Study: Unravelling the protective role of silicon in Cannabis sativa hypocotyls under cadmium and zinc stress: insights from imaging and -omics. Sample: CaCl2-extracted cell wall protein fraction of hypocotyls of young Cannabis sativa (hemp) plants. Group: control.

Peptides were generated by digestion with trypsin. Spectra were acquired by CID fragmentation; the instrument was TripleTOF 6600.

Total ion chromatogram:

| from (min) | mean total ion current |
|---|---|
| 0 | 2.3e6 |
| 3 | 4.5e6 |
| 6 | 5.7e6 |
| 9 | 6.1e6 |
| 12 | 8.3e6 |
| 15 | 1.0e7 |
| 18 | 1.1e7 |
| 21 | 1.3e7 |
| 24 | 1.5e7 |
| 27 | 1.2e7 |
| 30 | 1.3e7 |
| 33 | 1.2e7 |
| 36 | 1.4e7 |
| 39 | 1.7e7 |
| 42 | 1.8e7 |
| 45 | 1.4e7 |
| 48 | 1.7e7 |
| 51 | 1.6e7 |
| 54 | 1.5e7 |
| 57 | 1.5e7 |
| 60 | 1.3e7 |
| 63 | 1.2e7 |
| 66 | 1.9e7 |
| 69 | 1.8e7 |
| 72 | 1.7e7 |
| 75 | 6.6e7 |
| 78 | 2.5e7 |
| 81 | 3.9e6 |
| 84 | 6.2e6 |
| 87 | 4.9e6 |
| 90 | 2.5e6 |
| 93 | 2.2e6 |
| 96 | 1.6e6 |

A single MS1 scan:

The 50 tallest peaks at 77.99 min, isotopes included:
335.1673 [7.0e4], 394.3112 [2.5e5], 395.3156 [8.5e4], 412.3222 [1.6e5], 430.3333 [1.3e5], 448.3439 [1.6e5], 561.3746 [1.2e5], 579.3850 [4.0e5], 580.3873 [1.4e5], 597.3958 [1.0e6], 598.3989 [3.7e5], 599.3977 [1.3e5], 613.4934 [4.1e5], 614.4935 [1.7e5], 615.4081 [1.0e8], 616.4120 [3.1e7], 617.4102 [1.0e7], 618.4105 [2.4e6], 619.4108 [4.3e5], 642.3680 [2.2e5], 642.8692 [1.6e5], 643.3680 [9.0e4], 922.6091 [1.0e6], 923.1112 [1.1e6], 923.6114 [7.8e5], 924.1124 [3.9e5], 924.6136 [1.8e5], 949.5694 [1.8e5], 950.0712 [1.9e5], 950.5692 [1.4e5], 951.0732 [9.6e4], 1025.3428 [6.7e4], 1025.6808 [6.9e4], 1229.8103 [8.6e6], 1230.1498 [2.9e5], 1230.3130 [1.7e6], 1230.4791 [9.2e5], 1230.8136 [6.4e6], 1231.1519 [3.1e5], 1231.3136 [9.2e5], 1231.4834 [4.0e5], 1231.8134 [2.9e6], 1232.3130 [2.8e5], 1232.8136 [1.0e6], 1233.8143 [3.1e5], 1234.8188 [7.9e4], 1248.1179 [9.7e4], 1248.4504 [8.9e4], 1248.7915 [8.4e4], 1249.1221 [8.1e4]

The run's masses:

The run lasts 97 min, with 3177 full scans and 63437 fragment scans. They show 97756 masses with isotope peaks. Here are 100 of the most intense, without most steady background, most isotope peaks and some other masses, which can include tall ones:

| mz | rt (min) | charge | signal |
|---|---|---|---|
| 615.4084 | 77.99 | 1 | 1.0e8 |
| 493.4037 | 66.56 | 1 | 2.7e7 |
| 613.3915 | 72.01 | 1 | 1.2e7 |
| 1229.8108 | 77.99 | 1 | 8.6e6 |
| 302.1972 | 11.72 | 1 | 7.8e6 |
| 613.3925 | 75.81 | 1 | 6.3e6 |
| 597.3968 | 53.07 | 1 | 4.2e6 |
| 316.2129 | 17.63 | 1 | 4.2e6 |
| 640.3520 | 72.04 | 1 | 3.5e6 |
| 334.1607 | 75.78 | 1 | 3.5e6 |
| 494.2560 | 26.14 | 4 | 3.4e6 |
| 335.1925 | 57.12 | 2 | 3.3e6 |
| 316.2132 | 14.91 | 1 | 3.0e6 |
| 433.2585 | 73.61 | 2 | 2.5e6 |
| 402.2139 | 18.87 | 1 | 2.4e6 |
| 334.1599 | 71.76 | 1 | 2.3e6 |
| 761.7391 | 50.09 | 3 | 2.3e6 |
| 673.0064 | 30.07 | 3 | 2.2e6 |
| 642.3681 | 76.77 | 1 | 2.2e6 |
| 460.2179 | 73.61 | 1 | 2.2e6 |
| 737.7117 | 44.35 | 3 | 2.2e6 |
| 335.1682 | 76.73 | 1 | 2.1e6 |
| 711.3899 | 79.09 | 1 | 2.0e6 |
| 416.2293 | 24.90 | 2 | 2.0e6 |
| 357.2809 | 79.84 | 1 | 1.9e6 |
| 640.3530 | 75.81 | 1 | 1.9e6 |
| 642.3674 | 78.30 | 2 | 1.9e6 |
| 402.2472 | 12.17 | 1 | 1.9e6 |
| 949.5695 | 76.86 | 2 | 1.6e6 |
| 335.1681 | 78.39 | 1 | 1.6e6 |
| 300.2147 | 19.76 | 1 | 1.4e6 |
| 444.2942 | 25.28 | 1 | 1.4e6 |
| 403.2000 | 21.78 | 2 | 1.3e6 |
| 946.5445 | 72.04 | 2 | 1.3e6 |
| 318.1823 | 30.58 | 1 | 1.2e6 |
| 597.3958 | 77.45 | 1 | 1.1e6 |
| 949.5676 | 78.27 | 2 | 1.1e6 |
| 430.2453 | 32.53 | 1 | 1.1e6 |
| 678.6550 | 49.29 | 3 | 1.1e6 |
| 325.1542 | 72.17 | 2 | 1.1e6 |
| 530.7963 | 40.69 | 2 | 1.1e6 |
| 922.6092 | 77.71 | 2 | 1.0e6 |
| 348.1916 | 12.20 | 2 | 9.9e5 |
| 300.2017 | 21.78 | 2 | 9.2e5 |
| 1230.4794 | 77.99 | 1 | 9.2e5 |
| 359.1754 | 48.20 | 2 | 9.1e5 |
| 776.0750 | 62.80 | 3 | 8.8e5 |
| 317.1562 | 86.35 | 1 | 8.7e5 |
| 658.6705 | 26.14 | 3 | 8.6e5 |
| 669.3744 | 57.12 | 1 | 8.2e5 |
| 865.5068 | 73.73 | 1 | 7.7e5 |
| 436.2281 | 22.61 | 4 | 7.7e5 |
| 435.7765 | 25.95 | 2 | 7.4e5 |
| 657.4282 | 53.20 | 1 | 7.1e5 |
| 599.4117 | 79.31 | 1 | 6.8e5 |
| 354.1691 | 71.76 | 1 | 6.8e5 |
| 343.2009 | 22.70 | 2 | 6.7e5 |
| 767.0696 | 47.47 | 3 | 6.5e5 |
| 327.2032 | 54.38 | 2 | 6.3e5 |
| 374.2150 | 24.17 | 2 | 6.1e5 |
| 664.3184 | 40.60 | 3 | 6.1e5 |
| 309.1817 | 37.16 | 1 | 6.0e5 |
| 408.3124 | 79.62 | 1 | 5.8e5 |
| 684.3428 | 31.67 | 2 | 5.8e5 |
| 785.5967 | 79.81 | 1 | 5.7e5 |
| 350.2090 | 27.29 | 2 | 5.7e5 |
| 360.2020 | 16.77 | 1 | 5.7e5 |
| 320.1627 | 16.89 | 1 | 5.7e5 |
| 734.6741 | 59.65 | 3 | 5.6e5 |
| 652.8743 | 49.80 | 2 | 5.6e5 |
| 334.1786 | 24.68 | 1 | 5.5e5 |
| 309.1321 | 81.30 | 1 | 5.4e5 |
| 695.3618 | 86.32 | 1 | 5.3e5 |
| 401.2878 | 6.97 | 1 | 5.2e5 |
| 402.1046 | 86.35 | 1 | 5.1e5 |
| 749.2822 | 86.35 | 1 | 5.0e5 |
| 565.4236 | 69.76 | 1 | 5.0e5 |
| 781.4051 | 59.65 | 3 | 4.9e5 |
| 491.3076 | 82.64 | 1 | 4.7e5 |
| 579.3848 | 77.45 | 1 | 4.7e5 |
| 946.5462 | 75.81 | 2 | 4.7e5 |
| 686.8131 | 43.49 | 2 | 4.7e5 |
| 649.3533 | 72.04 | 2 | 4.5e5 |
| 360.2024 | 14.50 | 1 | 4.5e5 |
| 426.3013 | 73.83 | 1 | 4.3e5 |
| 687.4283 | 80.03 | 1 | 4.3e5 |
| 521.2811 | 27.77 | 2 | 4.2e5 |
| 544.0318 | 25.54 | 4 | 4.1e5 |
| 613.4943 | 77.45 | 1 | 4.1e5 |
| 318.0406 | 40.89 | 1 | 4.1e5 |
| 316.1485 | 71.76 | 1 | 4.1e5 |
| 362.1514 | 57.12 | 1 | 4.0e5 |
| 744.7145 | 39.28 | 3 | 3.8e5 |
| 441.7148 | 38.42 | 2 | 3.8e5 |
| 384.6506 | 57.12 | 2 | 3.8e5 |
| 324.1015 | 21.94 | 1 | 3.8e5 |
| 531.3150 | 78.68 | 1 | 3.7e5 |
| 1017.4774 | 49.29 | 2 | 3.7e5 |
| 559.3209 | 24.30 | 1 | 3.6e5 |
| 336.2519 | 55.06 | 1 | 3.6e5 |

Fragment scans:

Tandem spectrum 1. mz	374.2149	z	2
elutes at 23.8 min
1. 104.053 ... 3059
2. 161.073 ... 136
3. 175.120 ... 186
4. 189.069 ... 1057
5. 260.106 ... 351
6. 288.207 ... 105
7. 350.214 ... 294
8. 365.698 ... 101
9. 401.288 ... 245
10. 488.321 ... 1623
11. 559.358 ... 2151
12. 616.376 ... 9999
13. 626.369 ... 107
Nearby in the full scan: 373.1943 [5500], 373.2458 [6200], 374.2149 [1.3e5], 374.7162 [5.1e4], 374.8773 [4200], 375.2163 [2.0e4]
Peaks accounted for:
- 175.12: y1
- 288.21: y2
- 401.29: y3
- 488.32: y4
- 559.36: y5
- 616.38: y6
- 189.07: b2
- 260.11: b3
- 161.07: a2
- 365.70: precursor-NH3^2
- 104.05: Imm-M
Possible peptides:
1. MGASLLR	high, 99%

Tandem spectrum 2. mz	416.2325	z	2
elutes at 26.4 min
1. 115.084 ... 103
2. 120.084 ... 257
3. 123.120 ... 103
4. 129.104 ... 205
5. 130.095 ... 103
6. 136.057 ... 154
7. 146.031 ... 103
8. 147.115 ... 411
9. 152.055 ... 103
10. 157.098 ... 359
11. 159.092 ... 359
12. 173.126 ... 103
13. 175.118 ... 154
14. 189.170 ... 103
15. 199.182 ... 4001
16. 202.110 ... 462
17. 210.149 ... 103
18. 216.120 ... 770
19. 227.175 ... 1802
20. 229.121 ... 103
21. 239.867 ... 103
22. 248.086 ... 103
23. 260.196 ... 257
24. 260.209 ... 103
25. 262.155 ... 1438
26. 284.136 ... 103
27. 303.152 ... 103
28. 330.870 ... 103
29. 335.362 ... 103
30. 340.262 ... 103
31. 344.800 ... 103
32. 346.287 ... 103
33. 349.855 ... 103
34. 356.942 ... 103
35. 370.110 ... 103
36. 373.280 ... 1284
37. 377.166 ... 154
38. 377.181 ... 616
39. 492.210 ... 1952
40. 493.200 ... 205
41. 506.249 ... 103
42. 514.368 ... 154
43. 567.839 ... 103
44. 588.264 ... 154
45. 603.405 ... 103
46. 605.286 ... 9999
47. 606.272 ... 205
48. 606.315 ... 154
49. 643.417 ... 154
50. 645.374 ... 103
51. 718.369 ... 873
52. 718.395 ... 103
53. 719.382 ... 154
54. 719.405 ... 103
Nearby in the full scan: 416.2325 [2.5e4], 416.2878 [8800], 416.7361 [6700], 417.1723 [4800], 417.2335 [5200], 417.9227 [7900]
Peaks accounted for:
- 175.12: y1
- 262.16: y2
- 377.18: y3
- 492.21: y4
- 605.29: y5
- 303.15: y5^2
- 718.37: y6
- 227.18: b2
- 340.26: b3
- 588.26: y5-NH3
- 199.18: a2
- 229.12: internal LD
- 719.38: y6 isotope
Possible peptides:
1. LLLDDSR	high, 99%

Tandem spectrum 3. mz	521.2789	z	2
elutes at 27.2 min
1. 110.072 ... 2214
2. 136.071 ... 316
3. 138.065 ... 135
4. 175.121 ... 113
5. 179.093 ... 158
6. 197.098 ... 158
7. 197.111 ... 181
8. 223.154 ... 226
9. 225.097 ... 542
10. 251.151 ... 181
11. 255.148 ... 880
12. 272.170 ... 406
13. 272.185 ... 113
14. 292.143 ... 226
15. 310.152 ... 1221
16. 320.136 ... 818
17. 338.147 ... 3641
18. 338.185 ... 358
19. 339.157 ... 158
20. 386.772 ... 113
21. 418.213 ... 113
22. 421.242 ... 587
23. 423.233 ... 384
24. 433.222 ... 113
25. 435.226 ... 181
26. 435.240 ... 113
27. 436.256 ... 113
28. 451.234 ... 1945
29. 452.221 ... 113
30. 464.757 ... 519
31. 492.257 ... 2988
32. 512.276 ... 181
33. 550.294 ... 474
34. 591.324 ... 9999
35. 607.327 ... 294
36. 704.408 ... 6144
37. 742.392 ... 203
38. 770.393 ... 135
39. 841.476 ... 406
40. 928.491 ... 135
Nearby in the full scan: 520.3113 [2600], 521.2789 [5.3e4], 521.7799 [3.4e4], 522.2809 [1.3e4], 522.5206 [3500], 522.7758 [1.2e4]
Peaks accounted for:
- 175.12: y1
- 272.17: y2
- 435.24: y3
- 492.26: y4
- 591.32: y5
- 704.41: y6
- 841.48: y7
- 421.24: y7^2
- 928.49: y8
- 464.76: y8^2
- 338.15: b3
- 451.23: b4
- 550.29: b5
- 607.33: b6
- 770.39: b7
- 255.15: y2-NH3
- 418.21: y3-NH3
- 320.14: b3-H2O
- 433.22: b4-H2O
- 310.15: a3
- 423.23: a4
- 742.39: a7
- 512.28: precursor-H2O^2
- 223.15: internal HI-CO
- 225.10: internal SH
- 251.15: internal HI
- 338.19: internal SHI
- 110.07: Imm-H
Possible peptides:
1. (ac)-ASHIVGYPR	high, 99%

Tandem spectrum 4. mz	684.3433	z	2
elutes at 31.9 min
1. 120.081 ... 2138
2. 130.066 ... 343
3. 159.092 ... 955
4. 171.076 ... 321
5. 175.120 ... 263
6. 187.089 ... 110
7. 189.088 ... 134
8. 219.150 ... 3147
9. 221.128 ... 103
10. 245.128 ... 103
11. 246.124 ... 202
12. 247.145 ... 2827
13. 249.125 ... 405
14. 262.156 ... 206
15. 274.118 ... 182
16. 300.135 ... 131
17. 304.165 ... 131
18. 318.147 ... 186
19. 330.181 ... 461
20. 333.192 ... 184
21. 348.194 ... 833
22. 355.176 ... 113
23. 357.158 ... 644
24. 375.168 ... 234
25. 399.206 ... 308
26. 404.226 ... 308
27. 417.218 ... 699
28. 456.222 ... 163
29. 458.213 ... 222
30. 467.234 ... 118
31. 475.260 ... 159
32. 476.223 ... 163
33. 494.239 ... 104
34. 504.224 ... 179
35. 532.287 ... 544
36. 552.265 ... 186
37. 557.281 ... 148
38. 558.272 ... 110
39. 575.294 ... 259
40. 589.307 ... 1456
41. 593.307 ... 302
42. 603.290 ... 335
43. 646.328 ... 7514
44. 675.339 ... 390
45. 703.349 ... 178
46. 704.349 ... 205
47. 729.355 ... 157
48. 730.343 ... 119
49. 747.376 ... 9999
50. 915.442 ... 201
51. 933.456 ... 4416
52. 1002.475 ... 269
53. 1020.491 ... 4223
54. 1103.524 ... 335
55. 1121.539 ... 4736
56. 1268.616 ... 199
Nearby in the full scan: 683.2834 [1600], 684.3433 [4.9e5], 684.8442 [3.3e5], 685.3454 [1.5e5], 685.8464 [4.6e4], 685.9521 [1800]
Peaks accounted for:
- 175.12: y1
- 262.16: y2
- 333.19: y3
- 404.23: y4
- 475.26: y5
- 532.29: y6
- 589.31: y7
- 646.33: y8
- 747.38: y9
- 933.46: y10
- 467.23: y10^2
- 1020.49: y11
- 1121.54: y12
- 1268.62: y13
- 247.15: b2
- 348.19: b3
- 245.13: y2-NH3
- 730.34: y9-NH3
- 915.44: y10-H2O
- 1002.48: y11-H2O
- 1103.52: y12-H2O
- 552.27: y12-H2O^2
- 330.18: b3-H2O
- 417.22: b4-H2O
- 603.29: b5-H2O
- 704.35: b6-H2O
- 219.15: a2
- 675.34: precursor-H2O^2
- 171.08: internal TS-H2O
- 189.09: internal TS
- 221.13: internal FT-CO
- 246.12: internal SW-CO
- 249.13: internal FT
- 274.12: internal SW
- 357.16: internal TSW-H2O
- 375.17: internal TSW
- 476.22: internal TSWT
- 120.08: Imm-F
- 159.09: Imm-W
Possible peptides:
1. VFTSWTGGGAAASR	high, 99%

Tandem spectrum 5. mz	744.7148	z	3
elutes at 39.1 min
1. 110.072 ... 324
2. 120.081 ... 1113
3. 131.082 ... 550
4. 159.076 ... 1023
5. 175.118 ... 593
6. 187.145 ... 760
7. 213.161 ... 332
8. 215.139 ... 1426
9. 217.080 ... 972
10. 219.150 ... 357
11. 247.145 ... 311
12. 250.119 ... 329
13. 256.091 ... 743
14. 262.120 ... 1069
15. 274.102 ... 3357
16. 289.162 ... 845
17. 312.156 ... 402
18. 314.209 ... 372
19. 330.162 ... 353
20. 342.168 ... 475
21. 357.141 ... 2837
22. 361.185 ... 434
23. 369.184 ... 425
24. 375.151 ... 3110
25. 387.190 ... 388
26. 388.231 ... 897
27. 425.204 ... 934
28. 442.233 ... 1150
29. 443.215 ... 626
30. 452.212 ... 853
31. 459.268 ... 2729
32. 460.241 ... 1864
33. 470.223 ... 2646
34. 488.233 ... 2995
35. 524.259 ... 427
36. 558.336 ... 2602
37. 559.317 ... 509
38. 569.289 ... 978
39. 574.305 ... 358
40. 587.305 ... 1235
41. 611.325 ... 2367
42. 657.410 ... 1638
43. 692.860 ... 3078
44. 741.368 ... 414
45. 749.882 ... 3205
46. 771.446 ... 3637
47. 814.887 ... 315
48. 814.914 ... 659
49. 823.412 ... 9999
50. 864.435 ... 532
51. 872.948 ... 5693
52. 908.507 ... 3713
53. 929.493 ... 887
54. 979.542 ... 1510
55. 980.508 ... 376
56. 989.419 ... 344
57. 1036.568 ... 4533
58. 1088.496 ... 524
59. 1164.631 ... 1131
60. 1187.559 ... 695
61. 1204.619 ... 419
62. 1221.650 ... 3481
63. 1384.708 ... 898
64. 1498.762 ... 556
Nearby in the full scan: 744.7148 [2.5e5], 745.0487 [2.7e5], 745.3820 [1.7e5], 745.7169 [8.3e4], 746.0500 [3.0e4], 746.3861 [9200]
Peaks accounted for:
- 175.12: y1
- 289.16: y2
- 388.23: y3
- 459.27: y4
- 558.34: y5
- 657.41: y6
- 771.45: y7
- 908.51: y8
- 979.54: y9
- 1036.57: y10
- 1164.63: y11
- 1221.65: y12
- 611.33: y12^2
- 1384.71: y13
- 692.86: y13^2
- 1498.76: y14
- 749.88: y14^2
- 823.41: y15^2
- 872.95: y16^2
- 929.49: y17^2
- 159.08: b2
- 274.10: b3
- 375.15: b4
- 488.23: b5
- 587.31: b6
- 574.31: y11-NH3^2
- 1204.62: y12-NH3
- 741.37: y14-NH3^2
- 864.44: y16-NH3^2
- 256.09: b3-H2O
- 357.14: b4-H2O
- 470.22: b5-H2O
- 569.29: b6-H2O
- 131.08: a2
- 460.24: a5
- 559.32: a6
- 187.15: internal TL-CO
- 213.16: internal LV
- 215.14: internal TL
- 217.08: internal DT
- 219.15: internal VF-CO
- 247.15: internal VF
- 262.12: internal FN
- 312.16: internal DTL-H2O
- 314.21: internal TLV
- 330.16: internal DTL
- 361.19: internal VFN
- 387.19: internal GDTL
- 110.07: Imm-H
- 120.08: Imm-F
Possible peptides:
1. TGDTLVFNYGQGAHNVVAVNR	high, 99%

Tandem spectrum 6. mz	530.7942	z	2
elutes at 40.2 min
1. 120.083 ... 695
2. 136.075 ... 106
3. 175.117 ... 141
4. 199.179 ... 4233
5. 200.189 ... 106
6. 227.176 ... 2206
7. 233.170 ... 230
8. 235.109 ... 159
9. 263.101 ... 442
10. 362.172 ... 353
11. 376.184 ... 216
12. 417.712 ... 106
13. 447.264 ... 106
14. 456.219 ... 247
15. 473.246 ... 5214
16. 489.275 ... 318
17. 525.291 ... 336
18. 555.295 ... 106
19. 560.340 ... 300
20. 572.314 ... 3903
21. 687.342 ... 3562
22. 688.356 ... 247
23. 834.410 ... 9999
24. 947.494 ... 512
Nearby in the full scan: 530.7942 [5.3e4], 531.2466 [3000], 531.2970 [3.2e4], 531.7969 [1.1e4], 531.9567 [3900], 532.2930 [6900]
Peaks accounted for:
- 175.12: y1
- 473.25: y4
- 572.31: y5
- 687.34: y6
- 834.41: y7
- 417.71: y7^2
- 947.49: y8
- 227.18: b2
- 489.28: b4
- 456.22: y4-NH3
- 555.30: y5-NH3
- 199.18: a2
- 235.11: internal FD-CO
- 263.10: internal FD
- 362.17: internal FDV
- 376.18: internal LFD
- 120.08: Imm-F
- 688.36: y6 isotope
Possible peptides:
1. LLFDVPNSR	high, 99%

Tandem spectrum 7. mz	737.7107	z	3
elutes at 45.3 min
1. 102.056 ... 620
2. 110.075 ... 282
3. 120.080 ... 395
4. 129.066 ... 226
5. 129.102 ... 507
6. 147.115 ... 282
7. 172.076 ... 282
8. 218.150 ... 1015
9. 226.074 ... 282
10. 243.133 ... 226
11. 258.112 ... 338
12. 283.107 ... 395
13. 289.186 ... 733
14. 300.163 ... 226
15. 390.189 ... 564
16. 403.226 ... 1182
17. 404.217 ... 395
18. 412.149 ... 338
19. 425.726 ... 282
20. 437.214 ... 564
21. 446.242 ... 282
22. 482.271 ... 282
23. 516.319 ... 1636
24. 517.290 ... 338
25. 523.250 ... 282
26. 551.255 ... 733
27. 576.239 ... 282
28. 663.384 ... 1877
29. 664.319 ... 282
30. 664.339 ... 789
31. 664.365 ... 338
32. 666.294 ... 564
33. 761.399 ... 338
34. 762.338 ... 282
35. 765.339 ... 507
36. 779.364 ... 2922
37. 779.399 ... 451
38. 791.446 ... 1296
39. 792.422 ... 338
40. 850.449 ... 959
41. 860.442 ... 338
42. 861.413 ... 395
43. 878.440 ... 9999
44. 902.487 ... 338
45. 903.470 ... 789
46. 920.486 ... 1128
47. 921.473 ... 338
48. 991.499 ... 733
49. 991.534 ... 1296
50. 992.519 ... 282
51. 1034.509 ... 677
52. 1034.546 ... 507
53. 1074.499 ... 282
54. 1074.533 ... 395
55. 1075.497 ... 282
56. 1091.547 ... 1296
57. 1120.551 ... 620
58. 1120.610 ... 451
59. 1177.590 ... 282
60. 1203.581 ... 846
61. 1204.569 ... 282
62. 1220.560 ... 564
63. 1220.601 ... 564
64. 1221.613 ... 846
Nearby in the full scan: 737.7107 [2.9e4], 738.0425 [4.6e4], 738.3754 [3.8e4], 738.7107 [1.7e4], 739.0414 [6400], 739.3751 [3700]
Peaks accounted for:
- 147.12: y1
- 218.15: y2
- 289.19: y3
- 403.23: y4
- 516.32: y5
- 663.38: y6
- 791.45: y7
- 920.49: y8
- 1034.51: y9
- 1091.55: y10
- 1220.60: y11
- 300.16: b3
- 437.21: b4
- 551.26: b5
- 664.34: b6
- 779.36: b7
- 390.19: b7^2
- 878.44: b8
- 991.53: b9
- 1120.55: b10
- 1177.59: b11
- 129.10: y1-H2O
- 902.49: y8-H2O
- 903.47: y8-NH3
- 1074.53: y10-NH3
- 1203.58: y11-NH3
- 762.34: b7-NH3
- 860.44: b8-H2O
- 861.41: b8-NH3
- 850.45: a8
- 172.08: internal GN
- 243.13: internal LE
- 258.11: internal EQ
- 446.24: internal FINA
- 102.06: Imm-E
- 120.08: Imm-F
- 1204.57: y11-NH3 isotope
- 1221.61: y11 isotope
Possible peptides:
1. LGEHNIDVLEGNEQFINAAK	high, 99%

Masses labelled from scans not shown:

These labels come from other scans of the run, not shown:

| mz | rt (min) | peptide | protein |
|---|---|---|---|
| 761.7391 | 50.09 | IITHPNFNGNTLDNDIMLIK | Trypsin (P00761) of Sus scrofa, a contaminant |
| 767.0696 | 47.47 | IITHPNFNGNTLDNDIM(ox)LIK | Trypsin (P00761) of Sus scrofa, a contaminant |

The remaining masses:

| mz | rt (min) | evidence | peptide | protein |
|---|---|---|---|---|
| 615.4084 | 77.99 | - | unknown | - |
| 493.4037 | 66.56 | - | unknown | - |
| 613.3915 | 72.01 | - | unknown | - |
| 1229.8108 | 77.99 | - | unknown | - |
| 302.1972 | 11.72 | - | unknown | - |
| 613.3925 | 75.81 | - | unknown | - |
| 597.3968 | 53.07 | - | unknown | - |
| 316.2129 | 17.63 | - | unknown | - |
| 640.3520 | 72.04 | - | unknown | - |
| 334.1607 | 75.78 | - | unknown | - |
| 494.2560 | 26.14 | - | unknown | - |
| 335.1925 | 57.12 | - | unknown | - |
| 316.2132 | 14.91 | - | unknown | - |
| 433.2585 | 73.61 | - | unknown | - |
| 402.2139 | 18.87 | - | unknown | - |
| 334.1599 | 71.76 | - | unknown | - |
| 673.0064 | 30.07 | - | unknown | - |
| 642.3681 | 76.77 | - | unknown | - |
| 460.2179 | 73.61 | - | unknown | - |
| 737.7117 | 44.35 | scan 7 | LGEHNIDVLEGNEQFINAAK | Trypsin (P00761) of Sus scrofa, a contaminant |
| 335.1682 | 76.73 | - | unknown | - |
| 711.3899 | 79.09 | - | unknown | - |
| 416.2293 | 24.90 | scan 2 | LLLDDSR | alpha-mannosidase (A0A803QKY2) |
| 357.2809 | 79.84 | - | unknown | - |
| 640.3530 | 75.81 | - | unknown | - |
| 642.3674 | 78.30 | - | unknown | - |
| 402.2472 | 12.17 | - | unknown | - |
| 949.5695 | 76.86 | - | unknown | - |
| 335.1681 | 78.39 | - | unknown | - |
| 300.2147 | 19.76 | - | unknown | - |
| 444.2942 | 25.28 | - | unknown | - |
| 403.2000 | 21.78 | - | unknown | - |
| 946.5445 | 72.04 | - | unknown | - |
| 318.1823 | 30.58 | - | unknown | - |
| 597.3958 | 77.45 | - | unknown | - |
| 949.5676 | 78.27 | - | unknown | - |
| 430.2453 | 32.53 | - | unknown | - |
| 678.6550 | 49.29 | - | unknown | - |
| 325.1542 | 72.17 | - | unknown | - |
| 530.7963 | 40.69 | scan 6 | LLFDVPNSR | Peptidase A1 domain-containing protein (A0A803NSL1) |
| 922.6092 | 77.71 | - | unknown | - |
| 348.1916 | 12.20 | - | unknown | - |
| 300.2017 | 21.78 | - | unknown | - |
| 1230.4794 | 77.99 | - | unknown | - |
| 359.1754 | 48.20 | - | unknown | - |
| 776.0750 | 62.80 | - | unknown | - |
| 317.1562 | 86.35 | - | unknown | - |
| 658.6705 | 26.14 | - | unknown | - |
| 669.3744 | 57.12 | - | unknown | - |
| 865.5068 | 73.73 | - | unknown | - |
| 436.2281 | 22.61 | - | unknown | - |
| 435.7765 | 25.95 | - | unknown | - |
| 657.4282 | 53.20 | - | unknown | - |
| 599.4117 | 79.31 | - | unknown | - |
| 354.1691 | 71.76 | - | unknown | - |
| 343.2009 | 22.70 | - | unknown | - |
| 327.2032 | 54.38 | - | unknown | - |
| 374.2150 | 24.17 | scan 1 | MGASLLR | Peroxidase (A0A803QSK5) |
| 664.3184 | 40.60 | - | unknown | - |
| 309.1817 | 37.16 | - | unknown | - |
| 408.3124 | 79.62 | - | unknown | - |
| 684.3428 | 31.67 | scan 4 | VFTSWTGGGAAASR | Protease 1 (P15636) of Achromobacter lyticus, a contaminant |
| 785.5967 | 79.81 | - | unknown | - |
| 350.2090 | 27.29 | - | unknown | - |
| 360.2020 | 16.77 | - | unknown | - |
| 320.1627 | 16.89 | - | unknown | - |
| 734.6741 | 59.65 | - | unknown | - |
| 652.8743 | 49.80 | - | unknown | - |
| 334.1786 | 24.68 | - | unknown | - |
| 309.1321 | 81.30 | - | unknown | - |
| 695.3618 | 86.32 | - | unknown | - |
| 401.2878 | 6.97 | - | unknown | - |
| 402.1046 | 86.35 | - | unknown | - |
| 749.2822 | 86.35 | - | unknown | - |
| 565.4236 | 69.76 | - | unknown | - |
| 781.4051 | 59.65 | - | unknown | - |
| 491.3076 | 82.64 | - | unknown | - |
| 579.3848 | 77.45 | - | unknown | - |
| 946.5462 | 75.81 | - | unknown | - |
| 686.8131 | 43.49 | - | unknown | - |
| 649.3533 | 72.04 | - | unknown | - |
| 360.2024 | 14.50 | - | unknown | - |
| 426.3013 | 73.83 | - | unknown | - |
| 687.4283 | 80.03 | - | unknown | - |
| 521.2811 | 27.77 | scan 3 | (ac)-ASHIVGYPR | 5-methyltetrahydropteroyltriglutamate--homocysteine S-methyltransferase (A0A7J6FC53) |
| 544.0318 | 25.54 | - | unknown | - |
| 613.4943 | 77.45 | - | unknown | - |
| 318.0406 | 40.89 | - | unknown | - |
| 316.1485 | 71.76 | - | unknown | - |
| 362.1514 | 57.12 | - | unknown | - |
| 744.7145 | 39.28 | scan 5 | TGDTLVFNYGQGAHNVVAVNR | Basic blue protein (A0AB40E5X9) |
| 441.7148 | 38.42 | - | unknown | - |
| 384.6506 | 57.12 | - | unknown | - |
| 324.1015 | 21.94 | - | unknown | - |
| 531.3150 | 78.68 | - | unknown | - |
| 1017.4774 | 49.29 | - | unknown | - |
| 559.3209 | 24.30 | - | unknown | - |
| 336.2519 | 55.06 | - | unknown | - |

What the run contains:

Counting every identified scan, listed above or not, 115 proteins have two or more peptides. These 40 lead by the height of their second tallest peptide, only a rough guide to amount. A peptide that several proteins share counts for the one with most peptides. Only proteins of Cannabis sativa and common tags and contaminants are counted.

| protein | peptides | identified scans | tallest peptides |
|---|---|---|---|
| Trypsin (P00761, Sus scrofa), a common contaminant | 4 | 45 | 2.3e6 2.2e6 1.2e6 |
| Peroxidase (LOC115702218, A0A803QSK5) | 6 | 28 | 6.1e5 3.2e5 3.7e4 |
| Peptidase A1 domain-containing protein (LOC115705455, A0A803NSL1) | 10 | 51 | 1.1e6 3.0e5 8.7e4 |
| 5-methyltetrahydropteroyltriglutamate--homocysteine S-methyltransferase (F8388_025887, A0A7J6FC53) | 25 | 76 | 4.2e5 2.1e5 2.1e5 |
| Uncharacterized protein (LOC115725002, A0A803Q8A1) | 8 | 20 | 1.5e5 1.4e5 9.5e4 |
| DUF642 domain-containing protein (A0AB40E9M6) | 9 | 29 | 1.5e5 1.3e5 1.1e5 |
| Pectinesterase (F8388_027176, A0A7J6FP55) | 7 | 16 | 1.6e5 1.3e5 1.1e5 |
| Peroxidase (A0A803NSN1) | 10 | 36 | 4.4e5 1.2e5 9.5e4 |
| Peroxidase (LOC115708240, A0A803QU24) | 13 | 51 | 1.3e5 1.0e5 8.0e4 |
| Acid phosphatase (F8388_023985, A0A7J6EUM8) | 9 | 15 | 1.0e5 8.6e4 3.1e4 |
| Peptidase A1 domain-containing protein (F8388_015860, A0A7J6FVU1) | 3 | 12 | 1.5e5 7.9e4 1.9e4 |
| Germin-like protein (G4B88_029634, A0A7J6EXR1) | 5 | 14 | 2.2e5 6.9e4 4.4e4 |
| glucan endo-1,3-beta-D-glucosidase (LOC115723486, A0AB40EB13) | 5 | 15 | 1.1e5 6.5e4 3.5e4 |
| Peroxidase (F8388_003171, A0A7J6EVZ9) | 2 | 5 | 8.7e4 6.5e4 |
| Beta-fructofuranosidase (LOC115699684, A0A803QKE4) | 8 | 18 | 6.2e4 5.6e4 2.5e4 |
| peroxidase (F8388_025831, A0A7J6F9L1) | 9 | 33 | 8.8e4 5.2e4 4.6e4 |
| SCP domain-containing protein (G4B88_006669, A0A7J6GGT1) | 6 | 15 | 7.6e4 4.9e4 2.2e4 |
| Peptidase A1 domain-containing protein (A0A803NV94) | 6 | 13 | 5.4e4 4.7e4 3.3e4 |
| Ubiquitin-like domain-containing protein (A0A803NZU3) | 3 | 15 | 5.6e5 4.4e4 1.3e4 |
| S-adenosylmethionine synthase (G4B88_030813, A0A7J6FPF2) | 3 | 14 | 7.9e4 4.4e4 2.8e4 |
| Peroxidase (LOC115719602, A0A803PWX8) | 8 | 22 | 1.7e5 4.2e4 2.7e4 |
| Leucine-rich repeat-containing N-terminal plant-type domain-containing protein (LOC115699588, A0A803QP82) | 10 | 21 | 1.3e5 4.1e4 3.5e4 |
| Peroxidase (G4B88_002222, A0A7J6FYU9) | 11 | 22 | 4.8e4 3.9e4 2.4e4 |
| Monocopper oxidase-like protein SKU5 (LOC115716038, A0A803PM57) | 5 | 18 | 5.6e4 3.8e4 3.3e4 |
| Leucine-rich repeat-containing N-terminal plant-type domain-containing protein (G4B88_012291, A0A7J6I592) | 5 | 16 | 4.4e4 3.8e4 2.4e4 |
| Uncharacterized protein (G4B88_002818, A0A7J6ECV9) | 5 | 19 | 1.1e5 3.5e4 2.9e4 |
| Protease 1 (P15636, Achromobacter lyticus), a common contaminant | 3 | 35 | 5.8e5 3.3e4 0 |
| Peptidase A1 domain-containing protein (G4B88_008341, A0A7J6G7A7) | 6 | 14 | 4.4e4 3.3e4 1.8e4 |
| Fibronectin type III-like domain-containing protein (A0A803Q8X3) | 8 | 28 | 3.5e5 3.2e4 2.8e4 |
| 16 kDa subunit of oxygen evolving system of photosystem II (G4B88_010553, A0A7J6GAL5) | 4 | 11 | 4.0e4 3.1e4 2.2e4 |
| (R)-mandelonitrile lyase (G4B88_016288, A0A7J6GLR3) | 5 | 20 | 5.7e4 3.0e4 2.9e4 |
| non-reducing end alpha-L-arabinofuranosidase (LOC115725031, A0A803QAR9) | 4 | 12 | 6.6e4 2.9e4 2.7e4 |
| DUF642 domain-containing protein (A0AB40EC82) | 5 | 7 | 2.8e4 2.8e4 1.4e4 |
| Pectin acetylesterase (F8388_000540, A0A7J6EZU3) | 4 | 8 | 4.2e4 2.7e4 2.2e4 |
| EF-hand domain-containing protein (G4B88_003353, A0A7J6I6S3) | 3 | 5 | 2.6e4 2.6e4 5200 |
| Peroxidase (LOC115699599, A0A803RBH0) | 4 | 10 | 6.9e4 2.5e4 2.1e4 |
| Tr-type G domain-containing protein (A0A803PWK6) | 4 | 8 | 5.5e4 2.5e4 1.6e4 |
| Pectinesterase (G4B88_010707, A0A7J6F7E8) | 4 | 8 | 3.5e4 2.5e4 1.1e4 |
| Peroxidase (A0A803PFH0) | 3 | 12 | 3.0e4 2.4e4 9800 |
| Basic blue protein (LOC115694767, A0AB40E5X9) | 2 | 8 | 3.8e5 2.4e4 |